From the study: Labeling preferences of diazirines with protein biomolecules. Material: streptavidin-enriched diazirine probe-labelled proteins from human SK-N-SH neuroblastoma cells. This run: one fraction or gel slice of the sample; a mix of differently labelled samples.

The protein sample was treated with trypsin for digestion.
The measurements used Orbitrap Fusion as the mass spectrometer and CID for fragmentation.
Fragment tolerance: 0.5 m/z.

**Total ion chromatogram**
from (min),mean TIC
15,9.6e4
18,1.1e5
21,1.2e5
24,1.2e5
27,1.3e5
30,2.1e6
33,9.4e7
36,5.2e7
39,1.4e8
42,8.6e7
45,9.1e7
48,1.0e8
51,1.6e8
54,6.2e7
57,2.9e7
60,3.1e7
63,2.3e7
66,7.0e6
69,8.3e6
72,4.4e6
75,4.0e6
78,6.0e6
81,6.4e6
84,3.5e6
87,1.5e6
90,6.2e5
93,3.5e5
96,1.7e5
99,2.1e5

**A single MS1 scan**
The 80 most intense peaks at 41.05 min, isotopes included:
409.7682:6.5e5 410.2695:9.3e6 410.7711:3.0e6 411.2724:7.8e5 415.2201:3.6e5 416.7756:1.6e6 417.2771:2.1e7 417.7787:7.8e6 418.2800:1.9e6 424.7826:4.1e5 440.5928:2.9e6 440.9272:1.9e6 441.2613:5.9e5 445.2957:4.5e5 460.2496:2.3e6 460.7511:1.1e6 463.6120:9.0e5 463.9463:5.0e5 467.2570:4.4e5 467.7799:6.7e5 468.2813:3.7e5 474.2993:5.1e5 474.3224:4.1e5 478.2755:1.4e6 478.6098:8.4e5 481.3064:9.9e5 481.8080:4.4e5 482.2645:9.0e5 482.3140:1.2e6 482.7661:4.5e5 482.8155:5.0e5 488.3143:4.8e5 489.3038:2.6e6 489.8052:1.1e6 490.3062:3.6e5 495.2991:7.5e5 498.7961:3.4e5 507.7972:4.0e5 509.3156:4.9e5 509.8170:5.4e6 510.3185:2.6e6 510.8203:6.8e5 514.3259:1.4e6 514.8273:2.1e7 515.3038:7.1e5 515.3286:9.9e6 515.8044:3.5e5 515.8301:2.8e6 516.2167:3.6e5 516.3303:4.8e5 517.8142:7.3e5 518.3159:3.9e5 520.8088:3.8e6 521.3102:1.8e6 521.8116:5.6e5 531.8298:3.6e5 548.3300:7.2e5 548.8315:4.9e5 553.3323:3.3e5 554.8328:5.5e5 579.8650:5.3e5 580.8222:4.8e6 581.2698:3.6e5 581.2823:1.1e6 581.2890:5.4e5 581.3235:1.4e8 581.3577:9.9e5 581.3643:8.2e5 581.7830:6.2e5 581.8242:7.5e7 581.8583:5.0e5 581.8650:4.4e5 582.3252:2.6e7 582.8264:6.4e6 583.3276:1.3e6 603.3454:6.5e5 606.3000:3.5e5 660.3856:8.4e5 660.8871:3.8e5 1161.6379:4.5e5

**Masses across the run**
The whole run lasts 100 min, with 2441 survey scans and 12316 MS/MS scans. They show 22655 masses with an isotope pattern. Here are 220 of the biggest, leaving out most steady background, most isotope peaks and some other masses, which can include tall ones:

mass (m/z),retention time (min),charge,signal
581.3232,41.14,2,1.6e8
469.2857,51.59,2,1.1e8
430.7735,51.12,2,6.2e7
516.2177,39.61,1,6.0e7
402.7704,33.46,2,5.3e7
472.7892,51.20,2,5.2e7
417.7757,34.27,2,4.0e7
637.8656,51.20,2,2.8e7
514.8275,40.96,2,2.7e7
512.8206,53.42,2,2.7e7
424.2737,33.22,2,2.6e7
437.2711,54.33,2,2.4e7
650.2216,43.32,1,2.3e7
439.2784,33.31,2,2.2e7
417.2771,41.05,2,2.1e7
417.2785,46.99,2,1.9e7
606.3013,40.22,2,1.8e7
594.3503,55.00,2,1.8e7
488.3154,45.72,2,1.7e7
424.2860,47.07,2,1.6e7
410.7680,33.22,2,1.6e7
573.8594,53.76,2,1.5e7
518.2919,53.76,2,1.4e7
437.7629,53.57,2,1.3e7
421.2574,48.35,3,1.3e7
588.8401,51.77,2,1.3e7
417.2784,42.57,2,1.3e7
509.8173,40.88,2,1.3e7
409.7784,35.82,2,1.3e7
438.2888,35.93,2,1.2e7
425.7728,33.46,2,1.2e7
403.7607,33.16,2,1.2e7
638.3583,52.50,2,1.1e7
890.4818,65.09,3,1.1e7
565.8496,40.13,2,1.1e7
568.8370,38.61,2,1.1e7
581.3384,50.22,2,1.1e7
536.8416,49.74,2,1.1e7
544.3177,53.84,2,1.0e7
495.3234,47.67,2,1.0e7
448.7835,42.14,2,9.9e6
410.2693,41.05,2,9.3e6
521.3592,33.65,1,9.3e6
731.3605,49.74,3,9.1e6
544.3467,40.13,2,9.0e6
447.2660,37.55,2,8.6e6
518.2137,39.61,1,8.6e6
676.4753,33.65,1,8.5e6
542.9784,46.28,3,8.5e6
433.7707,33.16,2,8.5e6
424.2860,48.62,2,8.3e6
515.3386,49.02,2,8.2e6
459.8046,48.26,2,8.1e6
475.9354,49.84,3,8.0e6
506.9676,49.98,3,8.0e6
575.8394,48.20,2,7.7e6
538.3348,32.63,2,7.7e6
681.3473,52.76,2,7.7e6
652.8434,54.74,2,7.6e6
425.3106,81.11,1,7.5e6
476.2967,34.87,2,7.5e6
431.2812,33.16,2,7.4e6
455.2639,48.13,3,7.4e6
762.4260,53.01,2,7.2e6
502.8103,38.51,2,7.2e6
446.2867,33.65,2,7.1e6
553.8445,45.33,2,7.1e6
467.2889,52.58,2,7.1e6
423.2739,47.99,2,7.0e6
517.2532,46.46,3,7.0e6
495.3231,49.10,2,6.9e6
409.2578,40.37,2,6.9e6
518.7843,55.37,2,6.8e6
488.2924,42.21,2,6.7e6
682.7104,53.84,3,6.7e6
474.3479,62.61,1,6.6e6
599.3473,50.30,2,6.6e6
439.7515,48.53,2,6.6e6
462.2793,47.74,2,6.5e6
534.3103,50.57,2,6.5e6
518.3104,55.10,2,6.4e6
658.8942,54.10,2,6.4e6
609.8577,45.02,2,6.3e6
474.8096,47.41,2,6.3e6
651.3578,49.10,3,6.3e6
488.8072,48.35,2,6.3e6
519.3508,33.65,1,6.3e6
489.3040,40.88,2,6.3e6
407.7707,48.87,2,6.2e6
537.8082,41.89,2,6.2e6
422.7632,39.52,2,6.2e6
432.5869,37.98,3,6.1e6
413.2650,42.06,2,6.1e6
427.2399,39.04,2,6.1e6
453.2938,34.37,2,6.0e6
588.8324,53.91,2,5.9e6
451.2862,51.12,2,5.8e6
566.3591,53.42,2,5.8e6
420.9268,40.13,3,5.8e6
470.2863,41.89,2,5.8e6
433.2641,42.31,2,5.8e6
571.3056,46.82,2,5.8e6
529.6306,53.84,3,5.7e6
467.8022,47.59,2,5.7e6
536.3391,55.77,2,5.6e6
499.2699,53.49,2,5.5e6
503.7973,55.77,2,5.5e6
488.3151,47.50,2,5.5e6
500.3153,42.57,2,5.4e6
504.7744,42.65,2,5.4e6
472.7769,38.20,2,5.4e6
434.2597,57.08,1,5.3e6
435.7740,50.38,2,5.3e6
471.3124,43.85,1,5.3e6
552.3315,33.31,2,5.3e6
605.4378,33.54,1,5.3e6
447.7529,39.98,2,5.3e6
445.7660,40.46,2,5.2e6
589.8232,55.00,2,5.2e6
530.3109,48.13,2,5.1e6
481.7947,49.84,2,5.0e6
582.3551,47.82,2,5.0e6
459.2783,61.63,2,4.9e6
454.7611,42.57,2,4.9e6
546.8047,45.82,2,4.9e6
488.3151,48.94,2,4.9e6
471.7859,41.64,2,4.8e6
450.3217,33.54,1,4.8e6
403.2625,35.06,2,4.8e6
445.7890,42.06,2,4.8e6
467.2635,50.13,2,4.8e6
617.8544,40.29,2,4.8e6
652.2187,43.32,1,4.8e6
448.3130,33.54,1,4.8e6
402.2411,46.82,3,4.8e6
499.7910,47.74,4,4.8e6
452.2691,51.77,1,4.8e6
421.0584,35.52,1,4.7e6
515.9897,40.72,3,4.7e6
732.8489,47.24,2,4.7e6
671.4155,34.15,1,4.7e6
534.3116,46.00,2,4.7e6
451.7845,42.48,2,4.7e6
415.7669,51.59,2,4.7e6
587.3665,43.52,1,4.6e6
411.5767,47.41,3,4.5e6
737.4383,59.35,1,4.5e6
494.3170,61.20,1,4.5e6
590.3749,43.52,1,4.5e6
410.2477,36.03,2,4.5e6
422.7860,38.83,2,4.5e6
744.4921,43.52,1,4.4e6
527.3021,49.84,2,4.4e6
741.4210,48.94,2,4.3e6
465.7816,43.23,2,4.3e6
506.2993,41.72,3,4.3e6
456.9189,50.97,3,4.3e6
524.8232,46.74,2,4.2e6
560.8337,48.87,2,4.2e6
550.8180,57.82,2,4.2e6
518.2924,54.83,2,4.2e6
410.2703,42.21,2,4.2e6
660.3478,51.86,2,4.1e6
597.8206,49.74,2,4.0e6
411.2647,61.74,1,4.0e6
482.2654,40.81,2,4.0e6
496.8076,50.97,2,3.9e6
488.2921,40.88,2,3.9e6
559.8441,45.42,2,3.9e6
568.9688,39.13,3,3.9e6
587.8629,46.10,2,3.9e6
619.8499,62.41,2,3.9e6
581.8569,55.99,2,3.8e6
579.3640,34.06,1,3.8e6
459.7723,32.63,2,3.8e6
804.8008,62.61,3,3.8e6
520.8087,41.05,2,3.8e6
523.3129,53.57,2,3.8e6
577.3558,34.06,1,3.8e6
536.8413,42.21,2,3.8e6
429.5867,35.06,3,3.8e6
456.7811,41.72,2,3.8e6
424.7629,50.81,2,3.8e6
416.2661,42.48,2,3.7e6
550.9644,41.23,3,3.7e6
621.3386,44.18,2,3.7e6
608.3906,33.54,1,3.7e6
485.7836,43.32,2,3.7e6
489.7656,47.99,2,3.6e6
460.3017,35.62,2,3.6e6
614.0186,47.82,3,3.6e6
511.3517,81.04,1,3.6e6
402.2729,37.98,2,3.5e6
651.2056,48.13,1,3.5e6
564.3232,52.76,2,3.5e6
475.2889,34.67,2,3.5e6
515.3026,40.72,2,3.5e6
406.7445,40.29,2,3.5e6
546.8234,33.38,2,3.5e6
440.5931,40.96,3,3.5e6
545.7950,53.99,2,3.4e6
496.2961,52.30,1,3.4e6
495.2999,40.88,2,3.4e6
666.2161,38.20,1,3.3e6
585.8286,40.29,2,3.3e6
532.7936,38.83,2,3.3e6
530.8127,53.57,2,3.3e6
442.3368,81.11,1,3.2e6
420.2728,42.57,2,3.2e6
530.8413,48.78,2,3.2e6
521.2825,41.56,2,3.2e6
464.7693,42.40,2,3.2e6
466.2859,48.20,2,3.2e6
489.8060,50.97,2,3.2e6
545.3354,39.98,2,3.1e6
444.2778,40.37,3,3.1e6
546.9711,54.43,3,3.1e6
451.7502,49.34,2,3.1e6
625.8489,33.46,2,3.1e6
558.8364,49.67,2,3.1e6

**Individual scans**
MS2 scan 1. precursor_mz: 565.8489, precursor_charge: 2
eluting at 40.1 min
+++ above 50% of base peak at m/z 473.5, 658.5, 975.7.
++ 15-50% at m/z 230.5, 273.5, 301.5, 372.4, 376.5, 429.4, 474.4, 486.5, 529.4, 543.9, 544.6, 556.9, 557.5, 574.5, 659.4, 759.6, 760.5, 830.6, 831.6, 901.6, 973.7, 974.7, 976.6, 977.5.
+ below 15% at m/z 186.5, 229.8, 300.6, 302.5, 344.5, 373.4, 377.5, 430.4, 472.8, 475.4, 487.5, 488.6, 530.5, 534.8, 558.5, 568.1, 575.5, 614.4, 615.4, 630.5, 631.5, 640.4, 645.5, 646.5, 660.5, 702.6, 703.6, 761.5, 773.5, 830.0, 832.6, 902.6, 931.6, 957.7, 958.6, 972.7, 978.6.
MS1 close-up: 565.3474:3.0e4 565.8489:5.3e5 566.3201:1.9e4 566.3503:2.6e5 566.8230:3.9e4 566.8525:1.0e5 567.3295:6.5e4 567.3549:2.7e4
Candidate: [TMT6plex]-AAGGATPK[TMT6plex] - 0.99
Protein: Histone H1.2 (H1-2, P16403)
Peak assignments: 273.5 [a1] | 301.5 [b1] | 344.5 [a2] | 372.4 [b2] | 373.4 [b2 isotope] | 376.5 [y1] | 377.5 [y1 isotope] | 429.4 [b3] | 430.4 [b3 isotope] | 473.5 [y2] | 474.4 [y2 isotope] | 486.5 [b4] | 487.5 [b4 isotope] | 529.4 [a5] | 556.9 [precursor-H2O 2+] | 574.5 [y3] | 575.5 [y3 isotope] | 630.5 [a6] | 640.4 [b6-H2O] | 645.5 [y4] | 646.5 [y4 isotope] | 658.5 [b6] | 659.4 [b6 isotope] | 702.6 [y5] | 703.6 [y5 isotope] | 759.6 [y6] | 760.5 [y6 isotope] | 830.6 [y7] | 831.6 [y7 isotope]

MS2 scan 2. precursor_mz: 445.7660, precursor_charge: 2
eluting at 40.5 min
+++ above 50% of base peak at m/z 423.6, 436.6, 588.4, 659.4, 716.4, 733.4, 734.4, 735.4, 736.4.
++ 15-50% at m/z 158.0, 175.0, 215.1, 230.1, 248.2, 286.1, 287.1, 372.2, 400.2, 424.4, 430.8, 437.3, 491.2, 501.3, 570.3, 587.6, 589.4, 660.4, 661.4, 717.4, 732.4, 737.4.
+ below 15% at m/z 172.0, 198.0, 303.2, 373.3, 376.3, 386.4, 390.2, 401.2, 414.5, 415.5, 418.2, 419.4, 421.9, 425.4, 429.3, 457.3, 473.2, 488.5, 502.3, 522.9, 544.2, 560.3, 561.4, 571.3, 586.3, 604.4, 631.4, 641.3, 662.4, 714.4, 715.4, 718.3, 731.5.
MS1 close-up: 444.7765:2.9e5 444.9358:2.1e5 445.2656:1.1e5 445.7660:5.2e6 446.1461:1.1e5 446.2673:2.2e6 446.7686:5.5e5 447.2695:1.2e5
Candidate: [TMT6plex]-GLTSAGR - 0.99
Protein: Large ribosomal subunit protein eL15 (RPL15, P61313)
Peak assignments: 175.0 [y1] | 215.1 [y2-NH3] | 286.1 [y3-NH3] | 287.1 [b1] | 303.2 [y3] | 372.2 [a2] | 390.2 [y4] | 400.2 [b2] | 401.2 [b2 isotope] | 436.6 [precursor-H2O 2+] | 473.2 [a3 or y5-H2O] | 491.2 [y5] | 501.3 [b3] | 502.3 [b3 isotope] | 560.3 [a4] | 570.3 [b4-H2O] | 588.4 [b4] | 604.4 [y6] | 631.4 [a5] | 641.3 [b5-H2O] | 659.4 [b5] | 660.4 [b5 isotope] | 716.4 [b6] | 717.4 [b6 isotope]

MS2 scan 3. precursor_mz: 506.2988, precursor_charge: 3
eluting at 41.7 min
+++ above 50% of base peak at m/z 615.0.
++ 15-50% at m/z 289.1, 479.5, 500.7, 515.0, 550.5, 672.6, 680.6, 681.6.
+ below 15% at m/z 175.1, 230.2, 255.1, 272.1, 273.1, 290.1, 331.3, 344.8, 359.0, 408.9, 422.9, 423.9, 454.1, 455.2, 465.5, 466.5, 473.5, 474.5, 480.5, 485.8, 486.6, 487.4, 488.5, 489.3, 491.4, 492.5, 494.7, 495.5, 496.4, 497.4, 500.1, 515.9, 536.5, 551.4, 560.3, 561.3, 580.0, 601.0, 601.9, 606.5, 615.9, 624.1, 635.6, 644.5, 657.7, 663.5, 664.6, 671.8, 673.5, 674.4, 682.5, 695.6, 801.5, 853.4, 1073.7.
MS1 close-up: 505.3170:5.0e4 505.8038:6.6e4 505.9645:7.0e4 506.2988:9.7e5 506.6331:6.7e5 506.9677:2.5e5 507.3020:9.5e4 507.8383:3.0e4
Candidate: [TMT6plex]-EK[TMT6plex]QLAAENR - 0.99
Protein: Myosin-9 (MYH9, P35579)
Peak assignments: 175.1 [y1] | 289.1 [y2] | 422.9 [b3 2+] | 479.5 [b4 2+] | 489.3 [y4] | 500.7 [precursor-H2O 3+] | 515.0 [b5 2+] | 550.5 [b6 2+] | 560.3 [y5] | 561.3 [y5 isotope] | 580.0 [y8 2+] | 615.0 [b7 2+] | 671.8 [b8 2+]

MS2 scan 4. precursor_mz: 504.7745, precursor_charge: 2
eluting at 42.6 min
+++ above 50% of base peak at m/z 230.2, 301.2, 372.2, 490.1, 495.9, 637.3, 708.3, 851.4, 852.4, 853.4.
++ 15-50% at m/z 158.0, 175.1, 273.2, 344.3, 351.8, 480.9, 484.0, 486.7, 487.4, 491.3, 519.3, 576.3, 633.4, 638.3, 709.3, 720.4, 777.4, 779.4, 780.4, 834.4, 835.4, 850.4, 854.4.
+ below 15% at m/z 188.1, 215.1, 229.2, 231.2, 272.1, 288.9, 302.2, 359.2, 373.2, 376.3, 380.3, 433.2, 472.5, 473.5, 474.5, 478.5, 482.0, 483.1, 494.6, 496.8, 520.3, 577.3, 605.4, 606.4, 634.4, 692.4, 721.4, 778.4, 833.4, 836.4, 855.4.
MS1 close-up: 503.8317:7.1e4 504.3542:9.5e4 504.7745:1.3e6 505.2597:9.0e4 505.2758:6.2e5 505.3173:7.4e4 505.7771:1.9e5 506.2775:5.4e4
Candidate: [TMT6plex]-AAFGGSGGR - 0.99
Protein: Keratin, type II cytoskeletal 2 epidermal (KRT2, P35908) (or a close relative), a common contaminant
Peak assignments: 158.0 [y1-NH3] | 175.1 [y1] | 215.1 [y2-NH3] | 272.1 [y3-NH3] | 273.2 [a1] | 301.2 [b1] | 344.3 [a2] | 359.2 [y4-NH3] | 372.2 [b2] | 373.2 [b2 isotope] | 376.3 [y4] | 433.2 [y5] | 490.1 [y6] | 495.9 [precursor-H2O 2+] | 519.3 [b3] | 520.3 [b3 isotope] | 576.3 [b4] | 577.3 [b4 isotope] | 605.4 [a5] | 633.4 [b5] | 634.4 [b5 isotope] | 637.3 [y7] | 638.3 [y7 isotope] | 692.4 [a6] | 708.3 [y8] | 709.3 [y8 isotope] | 720.4 [b6] | 721.4 [b6 isotope] | 777.4 [b7] | 778.4 [b7 isotope] | 834.4 [b8] | 835.4 [b8 isotope]

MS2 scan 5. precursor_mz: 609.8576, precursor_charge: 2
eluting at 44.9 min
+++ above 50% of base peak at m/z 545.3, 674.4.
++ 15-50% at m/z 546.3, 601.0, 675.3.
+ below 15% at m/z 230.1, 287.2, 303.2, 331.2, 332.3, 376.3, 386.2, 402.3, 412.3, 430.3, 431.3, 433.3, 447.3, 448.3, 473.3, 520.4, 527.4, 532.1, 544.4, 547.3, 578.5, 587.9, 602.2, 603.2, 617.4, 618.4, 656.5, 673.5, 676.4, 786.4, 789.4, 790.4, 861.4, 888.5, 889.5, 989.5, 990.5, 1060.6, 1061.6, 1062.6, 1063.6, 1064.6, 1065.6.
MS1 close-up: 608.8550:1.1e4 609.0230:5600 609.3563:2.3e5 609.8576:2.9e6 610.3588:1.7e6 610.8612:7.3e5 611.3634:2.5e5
Candidate: [TMT6plex]-TVDGPSGK[TMT6plex] - 0.99
Protein: Glyceraldehyde-3-phosphate dehydrogenase (GAPDH, P04406)
Peak assignments: 303.2 [a1] | 331.2 [b1] | 376.3 [y1] | 402.3 [a2] | 430.3 [b2] | 431.3 [b2 isotope] | 433.3 [y2] | 520.4 [y3] | 545.3 [b3] | 546.3 [b3 isotope] | 601.0 [precursor-H2O 2+] | 602.2 [b4] | 603.2 [b4 isotope] | 617.4 [y4] | 618.4 [y4 isotope] | 674.4 [y5] | 675.3 [y5 isotope] | 786.4 [b6] | 789.4 [y6] | 790.4 [y6 isotope] | 888.5 [y7] | 889.5 [y7 isotope]

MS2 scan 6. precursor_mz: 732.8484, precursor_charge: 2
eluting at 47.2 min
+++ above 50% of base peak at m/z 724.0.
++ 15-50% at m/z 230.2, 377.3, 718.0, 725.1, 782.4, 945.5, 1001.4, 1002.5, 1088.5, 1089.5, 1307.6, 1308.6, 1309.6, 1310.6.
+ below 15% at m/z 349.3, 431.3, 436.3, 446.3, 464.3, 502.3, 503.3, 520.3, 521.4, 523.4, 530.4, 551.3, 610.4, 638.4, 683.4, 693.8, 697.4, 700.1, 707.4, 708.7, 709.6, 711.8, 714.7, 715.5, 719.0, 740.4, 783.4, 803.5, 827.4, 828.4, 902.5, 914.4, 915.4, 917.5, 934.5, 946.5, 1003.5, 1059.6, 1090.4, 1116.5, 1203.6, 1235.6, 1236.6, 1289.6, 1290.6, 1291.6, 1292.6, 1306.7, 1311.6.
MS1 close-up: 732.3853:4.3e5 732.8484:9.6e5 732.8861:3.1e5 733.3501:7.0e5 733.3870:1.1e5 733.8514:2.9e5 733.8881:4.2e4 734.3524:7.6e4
Candidate: [TMT6plex]-FSSSSGYGGGSSR - 0.99
Protein: Keratin, type I cytoskeletal 9 (KRT9, P35527) (or a close relative), a common contaminant
Peak assignments: 349.3 [a1 or y3] | 377.3 [b1] | 436.3 [a2] | 464.3 [b2] | 502.3 [y6-H2O] | 503.3 [y6-NH3] | 520.3 [y6] | 523.4 [a3] | 551.3 [b3] | 610.4 [a4] | 638.4 [b4] | 683.4 [y7] | 697.4 [a5] | 707.4 [b5-H2O] | 724.0 [precursor-H2O 2+] | 740.4 [y8] | 782.4 [b6] | 783.4 [b6 isotope] | 827.4 [y9] | 828.4 [y9 isotope] | 914.4 [y10] | 915.4 [y10 isotope] | 917.5 [a7] | 945.5 [b7] | 946.5 [b7 isotope] | 1001.4 [y11] | 1002.5 [b8] | 1003.5 [b8 isotope] | 1059.6 [b9] | 1088.5 [y12] | 1089.5 [y12 isotope] | 1116.5 [b10] | 1203.6 [b11] | 1290.6 [b12] | 1291.6 [b12 isotope]

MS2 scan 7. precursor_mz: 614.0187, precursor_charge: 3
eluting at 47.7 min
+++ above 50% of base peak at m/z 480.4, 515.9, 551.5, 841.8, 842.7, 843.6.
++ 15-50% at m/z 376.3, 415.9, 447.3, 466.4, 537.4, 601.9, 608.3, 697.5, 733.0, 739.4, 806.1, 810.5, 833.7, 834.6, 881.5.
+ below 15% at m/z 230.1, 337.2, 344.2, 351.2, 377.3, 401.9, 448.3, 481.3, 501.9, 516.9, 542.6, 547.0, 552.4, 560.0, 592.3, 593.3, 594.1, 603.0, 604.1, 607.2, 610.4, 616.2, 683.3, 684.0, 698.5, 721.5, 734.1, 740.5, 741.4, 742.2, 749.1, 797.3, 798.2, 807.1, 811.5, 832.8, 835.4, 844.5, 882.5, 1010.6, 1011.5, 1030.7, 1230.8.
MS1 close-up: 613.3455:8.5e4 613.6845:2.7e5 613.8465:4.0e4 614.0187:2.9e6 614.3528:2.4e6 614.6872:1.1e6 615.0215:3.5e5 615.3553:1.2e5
Candidate: [TMT6plex]-NK[TMT6plex]EEAAEYAK[TMT6plex] - 0.99
Protein: Small ribosomal subunit protein eS6 (RPS6, P62753)
Peak assignments: 344.2 [b1] | 376.3 [y1] | 377.3 [y1 isotope] | 415.9 [b3 2+] | 447.3 [y2] | 448.3 [y2 isotope] | 480.4 [b4 2+] | 515.9 [b5 2+] | 551.5 [b6 2+] | 592.3 [y3-H2O] | 608.3 [precursor-H2O 3+] | 610.4 [y3] | 697.5 [b8 2+] | 721.5 [y4-H2O] | 733.0 [b9 2+] | 739.4 [y4] | 740.5 [y4 isotope] | 749.1 [y9 2+] | 810.5 [y5] | 811.5 [y5 isotope] | 881.5 [y6] | 882.5 [y6 isotope] | 1010.6 [y7] | 1011.5 [y7 isotope] | 1030.7 [b5] | 1230.8 [b7]

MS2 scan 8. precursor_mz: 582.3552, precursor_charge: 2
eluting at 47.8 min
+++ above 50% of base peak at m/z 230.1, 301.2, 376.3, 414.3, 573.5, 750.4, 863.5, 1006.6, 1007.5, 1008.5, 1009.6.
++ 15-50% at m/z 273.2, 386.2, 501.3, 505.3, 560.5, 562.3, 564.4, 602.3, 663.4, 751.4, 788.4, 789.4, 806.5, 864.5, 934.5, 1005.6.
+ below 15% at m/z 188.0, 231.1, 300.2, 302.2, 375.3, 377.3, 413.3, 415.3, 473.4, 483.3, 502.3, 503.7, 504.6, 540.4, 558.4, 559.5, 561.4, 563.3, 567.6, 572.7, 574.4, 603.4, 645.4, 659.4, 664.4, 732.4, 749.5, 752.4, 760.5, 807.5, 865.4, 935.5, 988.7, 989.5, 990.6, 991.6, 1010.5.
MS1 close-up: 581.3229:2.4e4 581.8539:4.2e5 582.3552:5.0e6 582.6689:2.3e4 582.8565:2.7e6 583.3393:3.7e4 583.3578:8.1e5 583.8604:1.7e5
Candidate: [TMT6plex]-ALSTGEK[TMT6plex] - 0.99
Protein: Peptidyl-prolyl cis-trans isomerase A (PPIA, P62937) (or a close relative)
Peak assignments: 273.2 [a1] | 301.2 [b1] | 376.3 [y1] | 377.3 [y1 isotope] | 386.2 [a2] | 414.3 [b2] | 415.3 [b2 isotope] | 473.4 [a3] | 483.3 [b3-H2O] | 501.3 [b3] | 502.3 [b3 isotope] | 505.3 [y2] | 562.3 [y3] | 563.3 [y3 isotope] | 573.5 [precursor-H2O 2+] | 602.3 [b4] | 603.4 [b4 isotope] | 645.4 [y4-H2O] | 659.4 [b5] | 663.4 [y4] | 664.4 [y4 isotope] | 732.4 [y5-H2O] | 750.4 [y5] | 751.4 [y5 isotope] | 788.4 [b6] | 789.4 [b6 isotope] | 863.5 [y6] | 864.5 [y6 isotope]

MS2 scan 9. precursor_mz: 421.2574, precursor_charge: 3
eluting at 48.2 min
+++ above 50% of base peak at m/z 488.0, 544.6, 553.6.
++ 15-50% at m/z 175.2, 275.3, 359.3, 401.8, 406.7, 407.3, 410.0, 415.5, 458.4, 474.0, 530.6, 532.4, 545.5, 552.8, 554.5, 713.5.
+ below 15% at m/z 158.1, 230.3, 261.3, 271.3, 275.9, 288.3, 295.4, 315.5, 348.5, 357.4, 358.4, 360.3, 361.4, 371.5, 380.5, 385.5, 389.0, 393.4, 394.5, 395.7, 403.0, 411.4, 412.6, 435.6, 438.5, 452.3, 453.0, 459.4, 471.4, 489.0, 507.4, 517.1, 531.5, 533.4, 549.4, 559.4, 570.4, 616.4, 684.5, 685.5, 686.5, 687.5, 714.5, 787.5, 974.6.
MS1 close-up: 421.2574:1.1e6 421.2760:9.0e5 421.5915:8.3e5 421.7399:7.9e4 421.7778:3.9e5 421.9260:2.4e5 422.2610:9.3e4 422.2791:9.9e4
Candidate: [TMT6plex]-YRPGTVALR - 0.99
Protein: Histone H3.1 (H3C1, P68431) (or a close relative)
Peak assignments: 158.1 [y1-NH3] | 175.2 [y1] | 275.3 [b2 2+] | 288.3 [y2] | 348.5 [y7-H2O 2+] | 357.4 [y7 2+] | 359.3 [y3] | 360.3 [y3 isotope] | 393.4 [b1] | 415.5 [precursor-H2O 3+] | 435.6 [y8 2+] | 452.3 [b6 2+] | 458.4 [y4] | 459.4 [y4 isotope] | 488.0 [b7 2+] | 532.4 [b2-NH3] | 533.4 [b2-NH3 isotope] | 544.6 [b8 2+] | 549.4 [b2] | 559.4 [y5] | 616.4 [y6] | 685.5 [b4-H2O] | 686.5 [b4-NH3] | 687.5 [b4-NH3 isotope] | 713.5 [y7] | 714.5 [y7 isotope] | 787.5 [b5-NH3] | 974.6 [b7]

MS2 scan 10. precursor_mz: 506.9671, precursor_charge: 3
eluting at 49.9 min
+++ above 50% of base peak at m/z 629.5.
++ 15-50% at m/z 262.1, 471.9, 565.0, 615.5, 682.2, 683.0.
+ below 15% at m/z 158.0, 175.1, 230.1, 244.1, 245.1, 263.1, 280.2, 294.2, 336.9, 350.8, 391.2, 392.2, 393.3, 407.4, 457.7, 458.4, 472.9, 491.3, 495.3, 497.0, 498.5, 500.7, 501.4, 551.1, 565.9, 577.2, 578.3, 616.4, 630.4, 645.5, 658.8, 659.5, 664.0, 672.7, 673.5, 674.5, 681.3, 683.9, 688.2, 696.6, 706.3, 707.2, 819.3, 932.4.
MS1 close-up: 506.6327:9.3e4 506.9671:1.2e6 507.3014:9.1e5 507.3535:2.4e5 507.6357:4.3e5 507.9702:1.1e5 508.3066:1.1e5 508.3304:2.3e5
Candidate: [TMT6plex]-K[TMT6plex]LLEGEESR - 0.99
Protein: Vimentin (VIM, P08670) (or a close relative)
Peak assignments: 175.1 [y1] | 245.1 [y2-NH3] | 262.1 [y2] | 280.2 [y5-H2O 2+] | 294.2 [b1 2+] | 350.8 [b2 2+] | 391.2 [y3] | 392.2 [y3 isotope] | 407.4 [b3 2+] | 457.7 [y8-H2O 2+] | 471.9 [b4 2+] | 500.7 [b5 2+] | 565.0 [b6 2+] | 577.2 [y5] | 578.3 [y5 isotope] | 629.5 [b7 2+] | 664.0 [b8-H2O 2+] | 706.3 [y6] | 707.2 [y6 isotope] | 819.3 [y7]

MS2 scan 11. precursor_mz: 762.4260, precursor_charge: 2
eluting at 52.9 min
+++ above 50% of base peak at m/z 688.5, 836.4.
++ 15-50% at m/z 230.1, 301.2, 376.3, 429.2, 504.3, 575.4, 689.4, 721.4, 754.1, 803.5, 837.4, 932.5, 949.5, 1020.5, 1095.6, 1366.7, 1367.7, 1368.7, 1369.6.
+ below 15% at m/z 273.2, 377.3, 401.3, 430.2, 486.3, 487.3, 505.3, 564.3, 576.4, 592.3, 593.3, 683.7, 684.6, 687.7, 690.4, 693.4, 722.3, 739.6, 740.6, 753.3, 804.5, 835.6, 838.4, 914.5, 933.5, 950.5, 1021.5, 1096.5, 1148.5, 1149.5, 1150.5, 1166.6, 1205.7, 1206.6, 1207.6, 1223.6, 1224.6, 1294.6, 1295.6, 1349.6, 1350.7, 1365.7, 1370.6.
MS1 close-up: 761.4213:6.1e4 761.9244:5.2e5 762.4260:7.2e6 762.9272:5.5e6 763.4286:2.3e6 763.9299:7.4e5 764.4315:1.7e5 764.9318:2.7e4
Candidate: [TMT6plex]-AQYEDIAQK[TMT6plex] - 0.99
Protein: Keratin, type II cytoskeletal 1 (KRT1, P04264) (or a close relative), a common contaminant
Peak assignments: 273.2 [a1] | 301.2 [b1] | 376.3 [y1] | 377.3 [y1 isotope] | 401.3 [a2] | 429.2 [b2] | 430.2 [b2 isotope] | 486.3 [y2-H2O] | 487.3 [y2-NH3] | 504.3 [y2] | 505.3 [y2 isotope] | 564.3 [a3] | 575.4 [y3] | 576.4 [y3 isotope] | 592.3 [b3] | 593.3 [b3 isotope] | 688.5 [y4] | 689.4 [y4 isotope] | 693.4 [a4] | 721.4 [b4] | 722.3 [b4 isotope] | 753.3 [precursor-H2O 2+] | 803.5 [y5] | 804.5 [y5 isotope] | 836.4 [b5] | 837.4 [b5 isotope] | 914.5 [y6-H2O] | 932.5 [y6] | 933.5 [y6 isotope] | 949.5 [b6] | 950.5 [b6 isotope] | 1020.5 [b7] | 1021.5 [b7 isotope] | 1095.6 [y7] | 1096.5 [y7 isotope] | 1148.5 [b8] | 1149.5 [b8 isotope] | 1205.7 [y8-H2O] | 1206.6 [y8-NH3] | 1207.6 [y8-NH3 isotope] | 1223.6 [y8] | 1224.6 [y8 isotope]

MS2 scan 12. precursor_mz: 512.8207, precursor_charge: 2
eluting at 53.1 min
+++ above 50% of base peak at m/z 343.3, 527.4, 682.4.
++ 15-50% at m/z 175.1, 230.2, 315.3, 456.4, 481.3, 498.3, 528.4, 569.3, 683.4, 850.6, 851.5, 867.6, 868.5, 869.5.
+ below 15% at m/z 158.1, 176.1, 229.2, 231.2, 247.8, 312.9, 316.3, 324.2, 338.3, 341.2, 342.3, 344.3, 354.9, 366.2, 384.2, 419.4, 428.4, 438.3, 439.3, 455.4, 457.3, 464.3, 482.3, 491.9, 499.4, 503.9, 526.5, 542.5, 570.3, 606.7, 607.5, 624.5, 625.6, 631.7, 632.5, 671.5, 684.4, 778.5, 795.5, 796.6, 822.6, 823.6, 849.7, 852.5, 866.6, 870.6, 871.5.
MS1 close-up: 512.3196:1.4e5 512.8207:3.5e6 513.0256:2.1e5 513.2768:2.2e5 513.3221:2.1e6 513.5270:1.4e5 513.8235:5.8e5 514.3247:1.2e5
Candidate: [TMT6plex]-IIAPPER - 0.95
Protein: Actin, cytoplasmic 1 (ACTB, P60709) (or a close relative)
Peak assignments: 158.1 [y1-NH3] | 175.1 [y1] | 315.3 [a1] | 343.3 [b1] | 384.2 [y3-NH3] | 428.4 [a2] | 438.3 [b2-H2O] | 439.3 [b2-H2O isotope] | 456.4 [b2] | 457.3 [b2 isotope] | 481.3 [y4-NH3] | 482.3 [y4-NH3 isotope] | 498.3 [y4] | 503.9 [precursor-H2O 2+] | 527.4 [b3] | 528.4 [b3 isotope] | 569.3 [y5] | 570.3 [y5 isotope] | 624.5 [b4] | 625.6 [b4 isotope] | 682.4 [y6] | 683.4 [y6 isotope] | 850.6 [b6] | 851.5 [b6 isotope]

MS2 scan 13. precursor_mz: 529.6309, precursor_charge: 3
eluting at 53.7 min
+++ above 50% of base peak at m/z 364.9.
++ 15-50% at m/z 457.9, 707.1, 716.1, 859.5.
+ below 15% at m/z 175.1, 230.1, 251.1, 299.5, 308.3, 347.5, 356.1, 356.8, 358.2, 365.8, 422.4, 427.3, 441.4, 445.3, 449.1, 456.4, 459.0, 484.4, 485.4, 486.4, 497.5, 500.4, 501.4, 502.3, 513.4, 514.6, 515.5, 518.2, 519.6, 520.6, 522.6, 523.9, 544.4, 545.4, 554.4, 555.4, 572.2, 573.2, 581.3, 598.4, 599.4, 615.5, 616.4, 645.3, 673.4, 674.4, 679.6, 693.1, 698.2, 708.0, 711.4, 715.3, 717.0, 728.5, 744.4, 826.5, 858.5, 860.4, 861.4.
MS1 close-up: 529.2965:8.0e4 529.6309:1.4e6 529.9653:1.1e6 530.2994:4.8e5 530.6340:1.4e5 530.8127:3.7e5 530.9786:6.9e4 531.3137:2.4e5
Candidate: [TMT6plex]-QSVEADINGLRR - 0.99
Protein: Keratin, type I cytoskeletal 10 (KRT10, P13645) (or a close relative), a common contaminant
Peak assignments: 175.1 [y1] | 358.2 [b1] | 364.9 [y6 2+] | 422.4 [y7 2+] | 445.3 [b2] | 457.9 [y8 2+] | 484.4 [y4-NH3] | 501.4 [y4] | 502.3 [y4 isotope] | 544.4 [b3] | 598.4 [y5-NH3] | 599.4 [y5-NH3 isotope] | 615.5 [y5 or y11 2+] | 673.4 [b4] | 674.4 [b4 isotope] | 707.1 [b11 2+] | 728.5 [y6] | 744.4 [b5] | 859.5 [b6] | 860.4 [b6 isotope]

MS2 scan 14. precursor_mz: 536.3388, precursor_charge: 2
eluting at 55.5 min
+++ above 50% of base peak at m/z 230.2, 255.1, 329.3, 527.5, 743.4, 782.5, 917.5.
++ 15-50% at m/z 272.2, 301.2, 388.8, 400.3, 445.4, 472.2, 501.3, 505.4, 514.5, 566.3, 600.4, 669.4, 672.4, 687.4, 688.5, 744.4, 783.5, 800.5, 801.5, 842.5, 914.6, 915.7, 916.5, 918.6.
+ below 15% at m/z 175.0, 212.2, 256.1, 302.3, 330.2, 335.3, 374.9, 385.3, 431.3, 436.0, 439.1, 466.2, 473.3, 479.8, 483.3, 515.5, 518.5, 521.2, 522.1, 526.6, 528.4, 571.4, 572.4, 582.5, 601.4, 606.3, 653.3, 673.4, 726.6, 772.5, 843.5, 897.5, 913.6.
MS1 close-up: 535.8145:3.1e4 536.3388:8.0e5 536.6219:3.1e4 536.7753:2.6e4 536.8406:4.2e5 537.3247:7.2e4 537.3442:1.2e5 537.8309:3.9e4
Candidate: [TMT6plex]-VATVSLPR - 0.99
Protein: Trypsin (P00761, Sus scrofa), a common contaminant
Peak assignments: 175.0 [y1] | 255.1 [y2-NH3] | 272.2 [y2] | 301.2 [a1] | 329.3 [b1] | 385.3 [y3] | 400.3 [b2] | 472.2 [y4] | 483.3 [b3-H2O] | 501.3 [b3] | 527.5 [precursor-H2O 2+] | 571.4 [y5] | 600.4 [b4] | 601.4 [b4 isotope] | 669.4 [b5-H2O] | 672.4 [y6] | 673.4 [y6 isotope] | 687.4 [b5] | 688.5 [b5 isotope] | 743.4 [y7] | 744.4 [y7 isotope] | 772.5 [a6] | 782.5 [b6-H2O] | 783.5 [b6-H2O isotope] | 800.5 [b6] | 801.5 [b6 isotope] | 897.5 [b7]

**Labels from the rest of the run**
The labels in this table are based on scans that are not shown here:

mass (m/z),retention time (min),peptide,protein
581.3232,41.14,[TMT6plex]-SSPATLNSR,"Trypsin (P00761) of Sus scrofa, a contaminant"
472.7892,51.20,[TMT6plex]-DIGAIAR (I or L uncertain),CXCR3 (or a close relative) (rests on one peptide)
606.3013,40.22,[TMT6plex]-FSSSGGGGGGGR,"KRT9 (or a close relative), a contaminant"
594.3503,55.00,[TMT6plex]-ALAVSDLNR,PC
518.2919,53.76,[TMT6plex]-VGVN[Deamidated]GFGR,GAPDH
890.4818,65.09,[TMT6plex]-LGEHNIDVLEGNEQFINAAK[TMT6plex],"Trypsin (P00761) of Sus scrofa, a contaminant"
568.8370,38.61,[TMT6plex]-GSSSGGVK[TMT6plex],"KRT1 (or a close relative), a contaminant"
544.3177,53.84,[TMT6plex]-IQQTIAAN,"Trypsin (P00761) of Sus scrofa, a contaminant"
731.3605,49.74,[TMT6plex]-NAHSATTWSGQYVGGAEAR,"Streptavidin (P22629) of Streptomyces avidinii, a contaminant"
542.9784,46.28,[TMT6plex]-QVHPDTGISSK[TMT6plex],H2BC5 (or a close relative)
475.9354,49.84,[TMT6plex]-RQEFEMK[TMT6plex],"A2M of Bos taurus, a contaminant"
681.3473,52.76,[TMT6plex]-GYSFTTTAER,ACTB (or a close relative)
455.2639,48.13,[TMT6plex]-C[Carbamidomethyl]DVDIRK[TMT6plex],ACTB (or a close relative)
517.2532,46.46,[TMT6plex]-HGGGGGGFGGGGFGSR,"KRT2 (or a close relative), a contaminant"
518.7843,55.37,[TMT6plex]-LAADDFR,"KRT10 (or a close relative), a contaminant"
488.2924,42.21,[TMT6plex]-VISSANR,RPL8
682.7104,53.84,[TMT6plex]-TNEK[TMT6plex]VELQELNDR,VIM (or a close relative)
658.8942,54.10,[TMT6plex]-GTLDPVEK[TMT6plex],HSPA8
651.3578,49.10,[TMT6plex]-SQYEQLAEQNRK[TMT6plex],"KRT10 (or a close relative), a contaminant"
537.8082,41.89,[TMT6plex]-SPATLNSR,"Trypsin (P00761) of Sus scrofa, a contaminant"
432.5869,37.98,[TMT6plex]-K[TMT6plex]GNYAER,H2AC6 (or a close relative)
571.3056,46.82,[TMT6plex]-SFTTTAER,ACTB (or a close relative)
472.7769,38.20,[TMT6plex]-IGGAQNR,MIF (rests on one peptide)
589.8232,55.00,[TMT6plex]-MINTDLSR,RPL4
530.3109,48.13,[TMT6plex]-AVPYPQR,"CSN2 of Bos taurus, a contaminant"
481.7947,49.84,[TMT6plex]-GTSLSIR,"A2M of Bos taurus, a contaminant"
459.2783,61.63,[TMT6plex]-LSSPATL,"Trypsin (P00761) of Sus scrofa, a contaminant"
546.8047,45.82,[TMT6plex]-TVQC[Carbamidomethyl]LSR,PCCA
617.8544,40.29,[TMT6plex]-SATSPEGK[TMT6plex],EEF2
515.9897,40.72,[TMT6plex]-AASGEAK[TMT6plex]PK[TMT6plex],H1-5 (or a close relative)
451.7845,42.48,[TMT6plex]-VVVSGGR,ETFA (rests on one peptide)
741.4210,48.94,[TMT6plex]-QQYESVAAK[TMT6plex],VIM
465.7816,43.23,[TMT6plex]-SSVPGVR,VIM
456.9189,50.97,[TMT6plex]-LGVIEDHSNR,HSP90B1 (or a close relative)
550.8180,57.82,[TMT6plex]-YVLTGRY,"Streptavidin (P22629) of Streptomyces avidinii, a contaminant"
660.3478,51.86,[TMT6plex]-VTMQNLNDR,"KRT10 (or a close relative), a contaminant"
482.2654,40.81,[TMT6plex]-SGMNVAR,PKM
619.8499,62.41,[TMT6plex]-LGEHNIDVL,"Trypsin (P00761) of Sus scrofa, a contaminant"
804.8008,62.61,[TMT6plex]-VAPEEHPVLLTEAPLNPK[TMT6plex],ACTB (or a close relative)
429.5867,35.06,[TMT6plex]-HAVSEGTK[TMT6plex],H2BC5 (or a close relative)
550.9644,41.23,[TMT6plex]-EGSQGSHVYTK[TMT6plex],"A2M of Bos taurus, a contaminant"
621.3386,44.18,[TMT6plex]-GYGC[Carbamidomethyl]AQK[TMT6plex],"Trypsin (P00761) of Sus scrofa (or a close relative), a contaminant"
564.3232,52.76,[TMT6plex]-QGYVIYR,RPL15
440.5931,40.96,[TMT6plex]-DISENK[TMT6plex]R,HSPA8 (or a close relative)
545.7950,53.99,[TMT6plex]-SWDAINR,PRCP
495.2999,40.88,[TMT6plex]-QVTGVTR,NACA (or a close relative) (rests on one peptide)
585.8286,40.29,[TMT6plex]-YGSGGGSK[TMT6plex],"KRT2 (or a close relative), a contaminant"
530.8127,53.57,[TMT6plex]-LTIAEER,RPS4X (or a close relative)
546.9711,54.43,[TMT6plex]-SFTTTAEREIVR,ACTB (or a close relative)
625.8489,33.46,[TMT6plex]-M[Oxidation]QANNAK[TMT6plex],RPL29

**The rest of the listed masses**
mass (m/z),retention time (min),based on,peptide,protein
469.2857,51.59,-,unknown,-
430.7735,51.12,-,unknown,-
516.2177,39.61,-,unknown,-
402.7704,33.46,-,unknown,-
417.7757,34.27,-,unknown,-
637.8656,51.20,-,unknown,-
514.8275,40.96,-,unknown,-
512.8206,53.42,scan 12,[TMT6plex]-IIAPPER,ACTB (or a close relative)
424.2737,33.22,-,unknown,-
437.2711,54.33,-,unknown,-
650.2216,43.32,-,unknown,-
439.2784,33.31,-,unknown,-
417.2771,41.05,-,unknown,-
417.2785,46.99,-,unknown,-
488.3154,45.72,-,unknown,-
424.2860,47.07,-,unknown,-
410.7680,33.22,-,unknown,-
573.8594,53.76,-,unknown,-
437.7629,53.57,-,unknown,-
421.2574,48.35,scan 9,[TMT6plex]-YRPGTVALR,H3C1 (or a close relative)
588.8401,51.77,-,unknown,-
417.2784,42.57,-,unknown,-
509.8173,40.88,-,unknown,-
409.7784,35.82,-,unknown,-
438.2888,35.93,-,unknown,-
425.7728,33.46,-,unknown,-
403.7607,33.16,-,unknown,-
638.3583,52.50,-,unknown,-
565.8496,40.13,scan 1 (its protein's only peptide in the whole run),[TMT6plex]-AAGGATPK[TMT6plex],H1-2 (rests on one peptide)
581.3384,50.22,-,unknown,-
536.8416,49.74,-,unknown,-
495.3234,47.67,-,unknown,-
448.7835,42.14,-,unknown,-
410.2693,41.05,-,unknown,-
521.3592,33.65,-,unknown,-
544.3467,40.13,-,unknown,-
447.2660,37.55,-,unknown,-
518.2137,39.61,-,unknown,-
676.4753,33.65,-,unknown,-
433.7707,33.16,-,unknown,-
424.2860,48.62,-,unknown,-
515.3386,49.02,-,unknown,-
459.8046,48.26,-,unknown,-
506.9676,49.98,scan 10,[TMT6plex]-K[TMT6plex]LLEGEESR,VIM (or a close relative)
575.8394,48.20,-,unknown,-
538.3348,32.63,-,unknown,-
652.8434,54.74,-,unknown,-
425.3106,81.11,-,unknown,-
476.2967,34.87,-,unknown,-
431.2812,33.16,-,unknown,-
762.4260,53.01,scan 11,[TMT6plex]-AQYEDIAQK[TMT6plex],"KRT1 (or a close relative), a contaminant"
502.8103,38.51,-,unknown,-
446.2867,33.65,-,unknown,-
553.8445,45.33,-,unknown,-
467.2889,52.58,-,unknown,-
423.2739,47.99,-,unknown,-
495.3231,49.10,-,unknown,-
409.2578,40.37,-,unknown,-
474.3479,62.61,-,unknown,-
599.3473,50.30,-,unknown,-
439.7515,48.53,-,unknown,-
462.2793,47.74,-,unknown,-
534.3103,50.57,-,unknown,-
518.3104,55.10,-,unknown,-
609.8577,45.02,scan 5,[TMT6plex]-TVDGPSGK[TMT6plex],GAPDH
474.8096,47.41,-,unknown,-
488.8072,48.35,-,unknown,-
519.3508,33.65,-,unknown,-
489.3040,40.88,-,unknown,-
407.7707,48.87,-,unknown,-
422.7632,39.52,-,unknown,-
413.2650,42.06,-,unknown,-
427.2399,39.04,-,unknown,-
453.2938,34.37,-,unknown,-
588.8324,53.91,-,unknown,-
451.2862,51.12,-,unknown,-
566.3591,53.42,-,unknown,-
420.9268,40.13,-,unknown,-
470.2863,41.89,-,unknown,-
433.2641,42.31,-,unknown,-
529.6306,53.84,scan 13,[TMT6plex]-QSVEADINGLRR,"KRT10 (or a close relative), a contaminant"
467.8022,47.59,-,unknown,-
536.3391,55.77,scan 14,[TMT6plex]-VATVSLPR,"Trypsin (P00761) of Sus scrofa, a contaminant"
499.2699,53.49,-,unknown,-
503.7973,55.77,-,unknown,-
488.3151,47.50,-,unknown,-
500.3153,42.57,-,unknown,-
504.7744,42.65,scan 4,[TMT6plex]-AAFGGSGGR,"KRT2 (or a close relative), a contaminant"
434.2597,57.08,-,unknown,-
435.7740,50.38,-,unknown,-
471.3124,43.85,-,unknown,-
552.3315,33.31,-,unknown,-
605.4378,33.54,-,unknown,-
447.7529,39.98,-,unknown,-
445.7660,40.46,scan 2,[TMT6plex]-GLTSAGR,RPL15
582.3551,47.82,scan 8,[TMT6plex]-ALSTGEK[TMT6plex],PPIA (or a close relative)
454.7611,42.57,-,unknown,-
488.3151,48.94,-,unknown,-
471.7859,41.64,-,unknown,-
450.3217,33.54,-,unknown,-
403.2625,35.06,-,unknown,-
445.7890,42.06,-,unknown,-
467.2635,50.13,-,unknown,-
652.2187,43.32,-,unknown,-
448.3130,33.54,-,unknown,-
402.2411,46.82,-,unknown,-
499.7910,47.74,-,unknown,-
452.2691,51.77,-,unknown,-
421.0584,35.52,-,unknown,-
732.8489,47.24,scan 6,[TMT6plex]-FSSSSGYGGGSSR,"KRT9 (or a close relative), a contaminant"
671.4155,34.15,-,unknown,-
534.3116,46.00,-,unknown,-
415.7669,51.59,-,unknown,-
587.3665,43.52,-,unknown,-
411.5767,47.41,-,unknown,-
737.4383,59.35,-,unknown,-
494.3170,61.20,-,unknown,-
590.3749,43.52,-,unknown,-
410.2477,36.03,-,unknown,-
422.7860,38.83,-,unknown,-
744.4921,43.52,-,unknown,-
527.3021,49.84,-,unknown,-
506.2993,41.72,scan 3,[TMT6plex]-EK[TMT6plex]QLAAENR,MYH9
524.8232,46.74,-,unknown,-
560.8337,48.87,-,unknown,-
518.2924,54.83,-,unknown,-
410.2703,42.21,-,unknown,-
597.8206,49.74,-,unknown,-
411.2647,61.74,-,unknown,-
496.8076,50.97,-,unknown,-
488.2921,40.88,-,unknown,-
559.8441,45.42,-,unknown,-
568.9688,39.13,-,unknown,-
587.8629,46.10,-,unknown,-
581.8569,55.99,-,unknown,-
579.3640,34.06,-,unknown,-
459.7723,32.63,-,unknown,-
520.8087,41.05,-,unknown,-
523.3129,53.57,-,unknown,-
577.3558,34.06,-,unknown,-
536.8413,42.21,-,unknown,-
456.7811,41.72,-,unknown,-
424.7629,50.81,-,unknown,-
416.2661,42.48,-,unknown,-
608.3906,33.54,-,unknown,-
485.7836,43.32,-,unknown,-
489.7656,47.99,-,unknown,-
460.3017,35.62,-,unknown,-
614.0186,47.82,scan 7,[TMT6plex]-NK[TMT6plex]EEAAEYAK[TMT6plex],RPS6
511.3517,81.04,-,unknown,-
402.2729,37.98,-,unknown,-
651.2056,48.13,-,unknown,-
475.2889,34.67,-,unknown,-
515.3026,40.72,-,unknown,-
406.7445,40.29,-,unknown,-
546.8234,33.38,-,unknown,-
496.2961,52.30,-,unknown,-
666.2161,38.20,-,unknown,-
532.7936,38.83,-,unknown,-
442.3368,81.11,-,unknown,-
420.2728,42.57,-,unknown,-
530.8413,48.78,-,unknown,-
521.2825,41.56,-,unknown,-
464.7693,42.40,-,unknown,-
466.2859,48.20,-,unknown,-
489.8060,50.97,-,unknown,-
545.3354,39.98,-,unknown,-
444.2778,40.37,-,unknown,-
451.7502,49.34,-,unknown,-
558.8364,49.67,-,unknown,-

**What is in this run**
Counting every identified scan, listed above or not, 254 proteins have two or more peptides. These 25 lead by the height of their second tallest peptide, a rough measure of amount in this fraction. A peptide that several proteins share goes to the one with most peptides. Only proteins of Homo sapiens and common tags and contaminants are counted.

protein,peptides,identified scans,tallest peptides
"Trypsin (P00761, Sus scrofa), a common contaminant",24,103,1.6e8 1.1e7 1.0e7
"Actin, cytoplasmic 1 (ACTB, P60709) (or a close relative)",30,70,2.7e7 7.7e6 7.4e6
"Keratin, type II cytoskeletal 1 (KRT1, P04264), a common contaminant",34,82,1.1e7 7.2e6 2.9e6
"Alpha-2-macroglobulin (A2M, Q7SIH1, Bos taurus), a common contaminant",35,75,8.0e6 6.8e6 5.0e6
"Vimentin (VIM, P08670)",24,68,8.0e6 6.7e6 5.6e6
"Keratin, type I cytoskeletal 10 (KRT10, P13645), a common contaminant",22,45,6.8e6 6.3e6 5.7e6
"Glyceraldehyde-3-phosphate dehydrogenase (GAPDH, P04406)",12,24,1.4e7 6.3e6 3.5e6
"Keratin, type II cytoskeletal 2 epidermal (KRT2, P35908), a common contaminant",15,33,7.0e6 5.4e6 3.3e6
"Histone H3.1 (H3C1, P68431) (or a close relative)",8,20,1.3e7 5.3e6 2.1e6
"Heat shock cognate 71 kDa protein (HSPA8, P11142)",10,21,6.4e6 4.9e6 3.5e6
"Keratin, type I cytoskeletal 9 (KRT9, P35527), a common contaminant",16,43,1.8e7 4.7e6 2.6e6
"Streptavidin (P22629, Streptomyces avidinii), a common contaminant",15,41,9.1e6 4.2e6 1.2e6
"Histone H2B type 1-D (H2BC5, P58876) (or a close relative)",9,25,8.5e6 3.8e6 3.7e6
"Large ribosomal subunit protein eL15 (RPL15, P61313)",2,4,5.2e6 3.5e6
"Elongation factor 2 (EEF2, P13639)",10,16,4.8e6 2.7e6 1.2e6
"Myosin-9 (MYH9, P35579)",37,82,4.3e6 2.6e6 2.1e6
"Albumin (ALB, P02769, Bos taurus), a common contaminant",14,23,2.7e6 2.6e6 2.2e6
"60 kDa heat shock protein, mitochondrial (HSPD1, P10809)",9,22,2.9e6 2.6e6 2.5e6
"Annexin A2 (ANXA2, P07355)",14,37,2.5e6 2.2e6 7.2e5
"Protein-glutamine gamma-glutamyltransferase 2 (TGM2, P21980)",11,23,2.1e6 2.0e6 1.7e6
"Tubulin alpha-1B chain (TUBA1B, P68363) (or a close relative)",9,23,2.8e6 1.9e6 4.5e5
"Acetyl-CoA carboxylase 1 (ACACA, Q13085)",12,25,2.7e6 1.7e6 5.1e5
"Endoplasmin (HSP90B1, P14625)",10,18,4.3e6 1.7e6 1.2e6
"T-complex protein 1 subunit delta (CCT4, P50991)",5,10,1.9e6 1.6e6 8.0e5
"Pyruvate kinase PKM (PKM, P14618)",19,43,4.0e6 1.5e6 1.3e6